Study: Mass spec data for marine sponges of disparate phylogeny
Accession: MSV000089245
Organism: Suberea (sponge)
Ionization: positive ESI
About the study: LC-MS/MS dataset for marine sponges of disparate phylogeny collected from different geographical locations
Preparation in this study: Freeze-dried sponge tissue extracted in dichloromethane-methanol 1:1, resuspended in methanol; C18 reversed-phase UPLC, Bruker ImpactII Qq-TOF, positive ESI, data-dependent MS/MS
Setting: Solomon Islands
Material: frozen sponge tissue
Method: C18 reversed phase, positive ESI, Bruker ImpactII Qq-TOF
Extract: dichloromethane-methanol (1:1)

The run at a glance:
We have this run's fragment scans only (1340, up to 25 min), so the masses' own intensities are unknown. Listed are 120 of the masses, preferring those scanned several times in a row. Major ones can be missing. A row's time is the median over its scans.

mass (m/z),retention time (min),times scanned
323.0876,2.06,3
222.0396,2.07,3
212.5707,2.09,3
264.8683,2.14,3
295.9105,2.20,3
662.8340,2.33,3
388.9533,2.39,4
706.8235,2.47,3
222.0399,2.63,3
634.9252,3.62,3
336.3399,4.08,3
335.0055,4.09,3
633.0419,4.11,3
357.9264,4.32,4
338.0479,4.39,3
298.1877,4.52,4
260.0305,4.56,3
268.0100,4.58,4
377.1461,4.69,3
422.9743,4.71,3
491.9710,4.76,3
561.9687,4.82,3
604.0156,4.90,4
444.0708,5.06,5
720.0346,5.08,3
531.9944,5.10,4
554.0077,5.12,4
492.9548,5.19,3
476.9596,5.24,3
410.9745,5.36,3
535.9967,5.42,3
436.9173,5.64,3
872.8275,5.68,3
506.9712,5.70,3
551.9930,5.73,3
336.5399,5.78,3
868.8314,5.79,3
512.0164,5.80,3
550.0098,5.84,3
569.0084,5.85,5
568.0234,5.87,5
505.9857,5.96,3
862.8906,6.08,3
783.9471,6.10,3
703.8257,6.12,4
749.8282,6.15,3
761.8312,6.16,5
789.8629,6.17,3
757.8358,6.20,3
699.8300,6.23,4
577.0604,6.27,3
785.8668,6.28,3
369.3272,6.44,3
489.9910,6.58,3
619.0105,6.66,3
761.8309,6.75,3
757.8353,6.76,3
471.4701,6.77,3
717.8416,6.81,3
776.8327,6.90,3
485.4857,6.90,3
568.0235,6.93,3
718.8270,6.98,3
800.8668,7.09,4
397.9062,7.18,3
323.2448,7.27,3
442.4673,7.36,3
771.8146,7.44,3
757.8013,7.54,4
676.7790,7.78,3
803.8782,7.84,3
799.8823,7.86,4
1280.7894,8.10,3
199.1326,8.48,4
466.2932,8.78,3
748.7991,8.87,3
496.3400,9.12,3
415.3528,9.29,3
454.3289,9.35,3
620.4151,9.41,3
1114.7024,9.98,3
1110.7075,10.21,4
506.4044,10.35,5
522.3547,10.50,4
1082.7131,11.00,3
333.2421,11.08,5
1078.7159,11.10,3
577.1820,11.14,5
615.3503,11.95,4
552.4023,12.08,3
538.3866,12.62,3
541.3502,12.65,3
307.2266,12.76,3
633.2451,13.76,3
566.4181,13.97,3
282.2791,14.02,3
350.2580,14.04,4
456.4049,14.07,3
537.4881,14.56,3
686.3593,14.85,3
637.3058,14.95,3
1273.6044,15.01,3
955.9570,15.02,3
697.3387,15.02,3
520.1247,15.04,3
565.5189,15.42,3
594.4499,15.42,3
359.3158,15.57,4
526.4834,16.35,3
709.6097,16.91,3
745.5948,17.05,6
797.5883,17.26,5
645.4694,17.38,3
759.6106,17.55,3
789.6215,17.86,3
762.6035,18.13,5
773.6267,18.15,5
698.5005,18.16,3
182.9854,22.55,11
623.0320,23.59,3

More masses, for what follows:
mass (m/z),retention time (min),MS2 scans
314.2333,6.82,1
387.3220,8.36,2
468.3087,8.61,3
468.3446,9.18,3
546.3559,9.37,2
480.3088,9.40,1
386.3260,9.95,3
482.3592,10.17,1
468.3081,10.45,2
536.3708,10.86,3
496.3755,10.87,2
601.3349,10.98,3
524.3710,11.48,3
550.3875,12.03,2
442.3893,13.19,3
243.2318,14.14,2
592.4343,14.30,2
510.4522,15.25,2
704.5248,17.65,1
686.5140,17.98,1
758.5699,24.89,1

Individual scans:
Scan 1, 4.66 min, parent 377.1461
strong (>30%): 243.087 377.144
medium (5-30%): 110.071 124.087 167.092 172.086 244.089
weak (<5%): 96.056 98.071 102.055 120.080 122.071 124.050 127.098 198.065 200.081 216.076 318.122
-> [M+H]+ of C17H20N4O6, probably Riboflavin, Cc1cc2nc3c(=O)[nH]c(=O)nc-3n(CC(O)C(O)C(O)CO)c2cc1C. Class: Pteridines and derivatives.
Structure candidates for C17H20N4O6 [M+H]+, most likely first:
87% Riboflavin, Cc1cc2nc3c(=O)[nH]c(=O)nc-3n(CC(O)C(O)C(O)CO)c2cc1C
13% something else
Fragment ions:
377.144: C17H21N4O6+ (precursor)
243.087: C12H11N4O2+ (*n1c2nc(=O)[nH]c(=O)c-2nc2cc(C)c(C)cc21)
216.076: C11H10N3O2+ (loss of C6H11NO4)
200.081: C11H10N3O+ (loss of C6H11NO5)
198.065: C11H8N3O+ (loss of C6H13NO5)
172.086: C10H10N3+
127.098: C5H11N4+
124.087: C6H10N3+
124.050: C5H6N3O+
122.071: C6H8N3+
120.080: C8H10N+
110.071: C5H8N3+
102.055: C4H8NO2+
98.071: C4H8N3+
96.056: C4H6N3+

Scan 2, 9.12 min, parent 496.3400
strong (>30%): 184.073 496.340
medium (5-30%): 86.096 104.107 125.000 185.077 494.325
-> Fragments are those of a lysophosphatidylcholine. Mass fits LPC 16:0, C24H50NO7P, as [M+H]+.
Fragment ions:
496.340: C24H51NO7P+ (precursor)
184.073: C5H15NO4P+
125.000: C2H6O4P+
104.107: C5H14NO+
86.096: C5H12N+

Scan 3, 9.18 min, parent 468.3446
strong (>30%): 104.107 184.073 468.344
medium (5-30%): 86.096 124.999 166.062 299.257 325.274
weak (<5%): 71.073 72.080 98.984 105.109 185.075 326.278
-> Likely the lipid LPC O-15:0 (C23H50NO6P, [M+H]+).
Fragment ions:
468.344: C23H51NO6P+ (precursor)
325.274: C20H37O3+
299.257: C18H35O3+
184.073: C5H15NO4P+
166.062: C5H13NO3P+
124.999: C2H6O4P+
104.107: C5H14NO+
86.096: C5H12N+

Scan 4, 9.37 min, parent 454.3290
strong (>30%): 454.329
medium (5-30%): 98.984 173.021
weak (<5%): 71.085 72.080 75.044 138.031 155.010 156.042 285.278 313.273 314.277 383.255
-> [M+H]+ of C22H48NO6P; a weak lead is CCCCCCCCCCCCCCCCOCC(O)COP(=O)(O)OCCNC or something close to it.
Structure candidates for C22H48NO6P [M+H]+, most likely first:
21% CCCCCCCCCCCCCCCCOCC(O)COP(=O)(O)OCCNC
79% something else
Fragment ions:
454.329: C22H49NO6P+ (precursor)
383.255: C18H40O6P+ (loss of C4H9N)
313.273: C19H37O3+
285.278: C18H37O2+ (loss of C4H12NO4P)
173.021: C3H10O6P+
156.042: C3H11NO4P+
155.010: C3H8O5P+
138.031: C3H9NO3P+
98.984: H4O4P+
75.044: C3H7O2+
72.080: C4H10N+
71.085: C5H11+

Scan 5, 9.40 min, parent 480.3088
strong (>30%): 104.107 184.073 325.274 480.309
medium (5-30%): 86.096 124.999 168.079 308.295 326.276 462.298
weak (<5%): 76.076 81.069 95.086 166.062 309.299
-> [M+H]+ of LPC 15:1, C23H46NO7P (rule-based lipid annotation).
Fragment ions:
480.309: C23H47NO7P+ (precursor)
462.298: C23H45NO6P+ (loss of H2O)
325.274: C20H37O3+ (loss of C3H10NO4P)
308.295: C20H38NO+ (loss of C3H9O6P)
184.073: C5H15NO4P+
168.079: C5H15NO3P+
166.062: C5H13NO3P+
124.999: C2H6O4P+
104.107: C5H14NO+
95.086: C7H11+
86.096: C5H12N+
81.069: C6H9+
76.076: C3H10NO+

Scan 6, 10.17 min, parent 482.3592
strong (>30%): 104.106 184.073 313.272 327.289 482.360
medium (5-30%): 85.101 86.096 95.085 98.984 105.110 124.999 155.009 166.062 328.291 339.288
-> [M+H]+ of C24H52NO6P. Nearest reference: LPC O-16:0; the fit is partial. The spectrum gives chain length, not branching or attachment site.
Fragment ions:
482.360: C24H53NO6P+ (precursor)
184.073: C5H15NO4P+
166.062: C5H13NO3P+
124.999: C2H6O4P+
104.106: C5H14NO+
98.984: H4O4P+
86.096: C5H12N+

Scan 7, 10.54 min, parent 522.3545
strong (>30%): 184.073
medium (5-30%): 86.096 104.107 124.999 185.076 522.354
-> Fragments are those of a lysophosphatidylcholine. Mass fits LPC 18:1, C26H52NO7P, as [M+H]+.
Fragment ions:
522.354: C26H53NO7P+ (precursor)
184.073: C5H15NO4P+
124.999: C2H6O4P+
104.107: C5H14NO+
86.096: C5H12N+

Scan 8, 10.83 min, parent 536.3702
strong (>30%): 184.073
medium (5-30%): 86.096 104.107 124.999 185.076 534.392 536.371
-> Level 3: LPC 19:1 | C27H54NO7P | [M+H]+.
Fragment ions:
536.371: C27H55NO7P+ (precursor)
184.073: C5H15NO4P+
124.999: C2H6O4P+
104.107: C5H14NO+
86.096: C5H12N+

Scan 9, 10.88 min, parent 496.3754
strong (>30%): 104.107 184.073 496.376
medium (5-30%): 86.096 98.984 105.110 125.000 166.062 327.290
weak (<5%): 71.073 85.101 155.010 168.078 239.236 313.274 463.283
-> Likely the lipid LPC O-17:0 (C25H54NO6P, [M+H]+).
Fragment ions:
496.376: C25H55NO6P+ (precursor)
327.290: C20H39O3+
184.073: C5H15NO4P+
168.078: C5H15NO3P+
166.062: C5H13NO3P+
125.000: C2H6O4P+
104.107: C5H14NO+
98.984: H4O4P+
86.096: C5H12N+

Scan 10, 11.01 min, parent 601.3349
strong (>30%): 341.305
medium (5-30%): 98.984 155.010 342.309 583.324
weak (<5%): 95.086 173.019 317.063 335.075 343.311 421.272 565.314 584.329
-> Likely the lipid LPI 18:0 (C27H53O12P, [M+H]+).
Fragment ions:
583.324: C27H52O11P+ (loss of H2O)
565.314: C27H50O10P+ (loss of 2 H2O)
341.305: C21H41O3+
155.010: C3H8O5P+
98.984: H4O4P+

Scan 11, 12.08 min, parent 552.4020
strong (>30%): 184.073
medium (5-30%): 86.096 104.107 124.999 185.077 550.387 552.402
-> LPC 20:0, C28H58NO7P, [M+H]+; lysophosphatidylcholine by its class-specific fragments.
Fragment ions:
552.402: C28H59NO7P+ (precursor)
184.073: C5H15NO4P+
124.999: C2H6O4P+
104.107: C5H14NO+
86.096: C5H12N+

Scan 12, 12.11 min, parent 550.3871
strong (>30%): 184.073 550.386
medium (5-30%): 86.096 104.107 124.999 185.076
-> Lipid: LPC 20:1 (C28H56NO7P, [M+H]+).
Fragment ions:
550.386: C28H57NO7P+ (precursor)
184.073: C5H15NO4P+
124.999: C2H6O4P+
104.107: C5H14NO+
86.096: C5H12N+

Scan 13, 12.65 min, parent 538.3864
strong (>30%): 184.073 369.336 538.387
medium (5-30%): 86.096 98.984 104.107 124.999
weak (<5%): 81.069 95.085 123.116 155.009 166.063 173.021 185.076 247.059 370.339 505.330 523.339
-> Lipid: LPC 19:0 (C27H56NO7P, [M+H]+). Branching and the place of the chain on the backbone are not determined.
Fragment ions:
538.387: C27H57NO7P+ (precursor)
369.336: C23H45O3+ (loss of C4H12NO4P)
184.073: C5H15NO4P+
124.999: C2H6O4P+
104.107: C5H14NO+
98.984: H4O4P+
95.085: C7H11+
86.096: C5H12N+

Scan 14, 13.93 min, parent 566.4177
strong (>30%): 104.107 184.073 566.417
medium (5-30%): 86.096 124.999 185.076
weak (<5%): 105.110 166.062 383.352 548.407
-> Lipid: LPC 21:0 (C29H60NO7P, [M+H]+).
Fragment ions:
566.417: C29H61NO7P+ (precursor)
184.073: C5H15NO4P+
124.999: C2H6O4P+
104.107: C5H14NO+
86.096: C5H12N+

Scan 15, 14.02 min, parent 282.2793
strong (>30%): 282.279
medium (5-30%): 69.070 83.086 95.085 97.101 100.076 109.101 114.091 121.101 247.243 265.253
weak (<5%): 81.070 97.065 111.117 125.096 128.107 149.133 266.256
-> Tentative: FA 18:1 amide (C18H35NO, [M+H]+). Belongs to fatty acid amide.
Fragment ions:
282.279: C18H36NO+ (precursor)
265.253: C18H33O+ (loss of NH3)
247.243: C18H31+ (loss of H2O + NH3)
149.133: C11H17+
128.107: C7H14NO+ (loss of C11H22)
125.096: C8H13O+ (loss of C10H23N)
121.101: C9H13+
114.091: C6H12NO+ (loss of C12H24)
111.117: C8H15+ (loss of C10H21NO)
109.101: C8H13+ (loss of C10H23NO)
100.076: C5H10NO+ (loss of C13H26)
97.101: C7H13+ (loss of C11H23NO)
97.065: C6H9O+ (loss of C12H27N)
95.085: C7H11+ (loss of C11H25NO)
83.086: C6H11+ (loss of C12H25NO)
81.070: C6H9+
69.070: C5H9+

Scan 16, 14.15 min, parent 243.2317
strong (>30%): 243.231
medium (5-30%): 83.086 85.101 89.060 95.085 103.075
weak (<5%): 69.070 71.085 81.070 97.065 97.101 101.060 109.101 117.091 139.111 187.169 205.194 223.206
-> Tentatively the lipid FA 15:0 (C15H30O2, [M+H]+).
Fragment ions:
243.231: C15H31O2+ (precursor)
187.169: C11H23O2+ (loss of C4H8)
117.091: C6H13O2+ (loss of C9H18)
109.101: C8H13+
103.075: C5H11O2+ (loss of C10H20)
101.060: C5H9O2+ (loss of C10H22)
97.101: C7H13+ (loss of C8H18O2)
97.065: C6H9O+
95.085: C7H11+
85.101: C6H13+ (loss of C9H18O2)
83.086: C6H11+ (loss of C9H20O2)
81.070: C6H9+
71.085: C5H11+ (loss of C10H20O2)
69.070: C5H9+ (loss of C10H22O2)

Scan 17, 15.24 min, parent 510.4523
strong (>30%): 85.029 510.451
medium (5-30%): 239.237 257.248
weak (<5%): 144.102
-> Likely the lipid CAR 24:1 (C31H60NO4, [M]+).
Fragment ions:
510.451: C31H60NO4+ (precursor)
257.248: C16H33O2+
239.237: C16H31O+
144.102: C7H14NO2+
85.029: C4H5O2+

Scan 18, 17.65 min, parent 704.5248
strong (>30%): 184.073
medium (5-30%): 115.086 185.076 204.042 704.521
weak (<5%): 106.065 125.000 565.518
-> PC 30:1, C38H74NO8P, [M+H]+; phosphatidylcholine by its class-specific fragments.
Fragment ions:
704.521: C38H75NO8P+ (precursor)
204.042: C7H11NO4P+
184.073: C5H15NO4P+
125.000: C2H6O4P+

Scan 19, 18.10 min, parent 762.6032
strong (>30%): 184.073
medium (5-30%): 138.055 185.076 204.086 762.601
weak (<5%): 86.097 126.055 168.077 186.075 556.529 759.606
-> [M+H]+ of PC 34:0, C42H84NO8P (rule-based lipid annotation).
Fragment ions:
762.601: C42H85NO8P+ (precursor)
204.086: C8H14NO5+
184.073: C5H15NO4P+
168.077: C5H15NO3P+
138.055: C7H8NO2+

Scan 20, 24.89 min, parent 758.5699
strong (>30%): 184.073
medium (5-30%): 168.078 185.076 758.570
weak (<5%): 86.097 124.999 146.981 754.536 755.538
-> [M+H]+ of PC 34:2, C42H80NO8P.
Fragment ions:
758.570: C42H81NO8P+ (precursor)
184.073: C5H15NO4P+
168.078: C5H15NO3P+

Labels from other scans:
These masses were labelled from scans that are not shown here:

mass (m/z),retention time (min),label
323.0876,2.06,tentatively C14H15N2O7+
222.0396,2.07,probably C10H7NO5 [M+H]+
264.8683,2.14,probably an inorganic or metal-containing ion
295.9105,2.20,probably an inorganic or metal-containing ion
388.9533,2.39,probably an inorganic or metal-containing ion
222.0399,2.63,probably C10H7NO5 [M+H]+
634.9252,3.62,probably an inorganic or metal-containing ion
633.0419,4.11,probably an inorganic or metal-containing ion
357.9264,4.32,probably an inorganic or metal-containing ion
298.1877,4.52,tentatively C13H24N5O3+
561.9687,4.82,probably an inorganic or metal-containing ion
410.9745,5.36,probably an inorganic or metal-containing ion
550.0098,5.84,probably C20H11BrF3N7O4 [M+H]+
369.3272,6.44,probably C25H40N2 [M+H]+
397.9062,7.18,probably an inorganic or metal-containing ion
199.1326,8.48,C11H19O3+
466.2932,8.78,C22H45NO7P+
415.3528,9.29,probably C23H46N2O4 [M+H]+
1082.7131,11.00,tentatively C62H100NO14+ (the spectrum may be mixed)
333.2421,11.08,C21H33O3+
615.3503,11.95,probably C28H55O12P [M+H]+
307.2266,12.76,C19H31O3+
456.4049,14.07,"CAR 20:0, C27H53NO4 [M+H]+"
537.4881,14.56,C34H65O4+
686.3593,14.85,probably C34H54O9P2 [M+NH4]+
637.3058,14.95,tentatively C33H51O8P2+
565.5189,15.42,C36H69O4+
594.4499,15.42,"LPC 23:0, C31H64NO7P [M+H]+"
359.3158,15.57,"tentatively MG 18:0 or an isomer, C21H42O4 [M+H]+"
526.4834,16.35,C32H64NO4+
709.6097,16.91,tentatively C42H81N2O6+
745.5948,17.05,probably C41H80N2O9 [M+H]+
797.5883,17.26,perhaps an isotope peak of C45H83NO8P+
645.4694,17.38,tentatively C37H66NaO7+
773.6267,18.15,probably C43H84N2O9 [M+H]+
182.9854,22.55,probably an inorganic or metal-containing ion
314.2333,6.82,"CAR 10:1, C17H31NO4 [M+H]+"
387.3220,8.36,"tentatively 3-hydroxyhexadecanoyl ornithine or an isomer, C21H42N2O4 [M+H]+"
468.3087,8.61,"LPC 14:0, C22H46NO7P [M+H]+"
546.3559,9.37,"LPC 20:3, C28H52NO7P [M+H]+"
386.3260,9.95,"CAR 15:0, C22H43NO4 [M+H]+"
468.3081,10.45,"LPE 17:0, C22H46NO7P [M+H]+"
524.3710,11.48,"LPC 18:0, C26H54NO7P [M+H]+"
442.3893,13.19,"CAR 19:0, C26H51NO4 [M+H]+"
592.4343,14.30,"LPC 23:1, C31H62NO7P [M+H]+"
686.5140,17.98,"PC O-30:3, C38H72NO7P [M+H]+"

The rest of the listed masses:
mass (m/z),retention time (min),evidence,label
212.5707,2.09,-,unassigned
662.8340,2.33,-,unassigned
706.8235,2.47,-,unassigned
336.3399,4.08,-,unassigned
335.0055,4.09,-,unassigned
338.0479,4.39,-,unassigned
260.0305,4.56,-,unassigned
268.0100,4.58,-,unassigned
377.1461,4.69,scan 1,"likely Riboflavin, C17H20N4O6 [M+H]+"
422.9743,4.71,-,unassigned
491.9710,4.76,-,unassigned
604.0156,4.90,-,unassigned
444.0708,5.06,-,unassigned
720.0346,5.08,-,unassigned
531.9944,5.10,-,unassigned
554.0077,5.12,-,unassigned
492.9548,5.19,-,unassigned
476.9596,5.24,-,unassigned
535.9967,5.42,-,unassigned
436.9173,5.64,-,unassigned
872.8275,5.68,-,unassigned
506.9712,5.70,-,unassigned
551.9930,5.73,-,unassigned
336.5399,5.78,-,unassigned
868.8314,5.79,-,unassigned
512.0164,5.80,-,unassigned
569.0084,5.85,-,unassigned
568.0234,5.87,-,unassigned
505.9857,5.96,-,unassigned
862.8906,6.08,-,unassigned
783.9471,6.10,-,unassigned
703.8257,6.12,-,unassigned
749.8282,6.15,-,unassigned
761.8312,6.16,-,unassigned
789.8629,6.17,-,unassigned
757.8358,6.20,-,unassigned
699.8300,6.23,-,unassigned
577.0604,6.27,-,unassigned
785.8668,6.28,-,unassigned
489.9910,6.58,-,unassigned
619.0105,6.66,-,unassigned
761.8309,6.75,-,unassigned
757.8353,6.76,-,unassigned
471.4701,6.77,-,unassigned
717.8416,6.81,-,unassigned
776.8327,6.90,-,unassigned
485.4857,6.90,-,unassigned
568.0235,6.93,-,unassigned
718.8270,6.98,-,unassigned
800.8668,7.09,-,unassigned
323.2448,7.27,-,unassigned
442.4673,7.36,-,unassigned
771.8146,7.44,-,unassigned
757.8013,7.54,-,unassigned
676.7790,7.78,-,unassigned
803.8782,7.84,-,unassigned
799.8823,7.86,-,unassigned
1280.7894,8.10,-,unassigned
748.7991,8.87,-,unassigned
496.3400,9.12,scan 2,"LPC 16:0, C24H50NO7P [M+H]+"
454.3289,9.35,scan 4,"tentatively CCCCCCCCCCCCCCCCOCC(O)COP(=O)(O)OCCNC or an isomer, C22H48NO6P [M+H]+"
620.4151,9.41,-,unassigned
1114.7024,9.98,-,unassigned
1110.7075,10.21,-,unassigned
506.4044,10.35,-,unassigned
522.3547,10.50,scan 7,"LPC 18:1, C26H52NO7P [M+H]+"
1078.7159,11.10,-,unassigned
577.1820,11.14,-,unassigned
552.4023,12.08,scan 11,"LPC 20:0, C28H58NO7P [M+H]+"
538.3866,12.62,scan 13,"LPC 19:0, C27H56NO7P [M+H]+"
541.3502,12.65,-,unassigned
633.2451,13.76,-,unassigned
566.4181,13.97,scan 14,"LPC 21:0, C29H60NO7P [M+H]+"
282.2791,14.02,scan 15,"tentatively FA 18:1 amide or an isomer, C18H35NO [M+H]+, usually a lab contaminant"
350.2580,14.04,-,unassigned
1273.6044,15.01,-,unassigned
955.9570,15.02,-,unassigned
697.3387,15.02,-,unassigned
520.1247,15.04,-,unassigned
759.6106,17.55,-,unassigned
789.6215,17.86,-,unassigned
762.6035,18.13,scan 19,"PC 34:0, C42H84NO8P [M+H]+"
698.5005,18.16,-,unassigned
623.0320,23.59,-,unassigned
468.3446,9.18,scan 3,"likely LPC O-15:0, C23H50NO6P [M+H]+"
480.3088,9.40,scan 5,"LPC 15:1, C23H46NO7P [M+H]+"
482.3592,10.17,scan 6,"tentatively LPC O-16:0 or an isomer, C24H52NO6P [M+H]+"
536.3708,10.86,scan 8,"LPC 19:1, C27H54NO7P [M+H]+"
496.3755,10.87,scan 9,"likely LPC O-17:0, C25H54NO6P [M+H]+"
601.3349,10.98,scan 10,"likely LPI 18:0, C27H53O12P [M+H]+"
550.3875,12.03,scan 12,"LPC 20:1, C28H56NO7P [M+H]+"
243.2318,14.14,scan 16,"tentatively FA 15:0, C15H30O2 [M+H]+"
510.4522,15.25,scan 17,"likely CAR 24:1, C31H60NO4 [M]+"
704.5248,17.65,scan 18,"PC 30:1, C38H74NO8P [M+H]+"
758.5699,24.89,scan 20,"PC 34:2, C42H80NO8P [M+H]+"

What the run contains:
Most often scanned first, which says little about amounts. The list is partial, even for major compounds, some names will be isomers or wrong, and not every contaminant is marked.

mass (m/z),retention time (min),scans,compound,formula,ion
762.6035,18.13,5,PC 34:0,C42H84NO8P,[M+H]+
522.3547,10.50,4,LPC 18:1,C26H52NO7P,[M+H]+
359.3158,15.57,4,tentatively MG 18:0 or an isomer,C21H42O4,[M+H]+
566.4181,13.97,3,LPC 21:0,C29H60NO7P,[M+H]+
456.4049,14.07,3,CAR 20:0,C27H53NO4,[M+H]+
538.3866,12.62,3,LPC 19:0,C27H56NO7P,[M+H]+
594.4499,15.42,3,LPC 23:0,C31H64NO7P,[M+H]+
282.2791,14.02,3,"tentatively FA 18:1 amide or an isomer, usually a lab contaminant",C18H35NO,[M+H]+
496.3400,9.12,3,LPC 16:0,C24H50NO7P,[M+H]+
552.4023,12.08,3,LPC 20:0,C28H58NO7P,[M+H]+
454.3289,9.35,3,tentatively CCCCCCCCCCCCCCCCOCC(O)COP(=O)(O)OCCNC or an isomer,C22H48NO6P,[M+H]+
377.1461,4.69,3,likely Riboflavin,C17H20N4O6,[M+H]+
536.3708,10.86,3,LPC 19:1,C27H54NO7P,[M+H]+
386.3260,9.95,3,CAR 15:0,C22H43NO4,[M+H]+
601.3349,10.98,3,likely LPI 18:0,C27H53O12P,[M+H]+
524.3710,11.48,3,LPC 18:0,C26H54NO7P,[M+H]+
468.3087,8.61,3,LPC 14:0,C22H46NO7P,[M+H]+
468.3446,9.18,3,likely LPC O-15:0,C23H50NO6P,[M+H]+
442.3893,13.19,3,CAR 19:0,C26H51NO4,[M+H]+
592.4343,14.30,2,LPC 23:1,C31H62NO7P,[M+H]+
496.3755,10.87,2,likely LPC O-17:0,C25H54NO6P,[M+H]+
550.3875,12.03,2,LPC 20:1,C28H56NO7P,[M+H]+
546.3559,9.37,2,LPC 20:3,C28H52NO7P,[M+H]+
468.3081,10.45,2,LPE 17:0,C22H46NO7P,[M+H]+
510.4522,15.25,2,likely CAR 24:1,C31H60NO4,[M]+
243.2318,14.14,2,tentatively FA 15:0,C15H30O2,[M+H]+
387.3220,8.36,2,tentatively 3-hydroxyhexadecanoyl ornithine or an isomer,C21H42N2O4,[M+H]+
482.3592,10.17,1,tentatively LPC O-16:0 or an isomer,C24H52NO6P,[M+H]+
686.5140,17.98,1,PC O-30:3,C38H72NO7P,[M+H]+
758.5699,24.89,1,PC 34:2,C42H80NO8P,[M+H]+
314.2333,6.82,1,CAR 10:1,C17H31NO4,[M+H]+
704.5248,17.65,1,PC 30:1,C38H74NO8P,[M+H]+
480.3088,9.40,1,LPC 15:1,C23H46NO7P,[M+H]+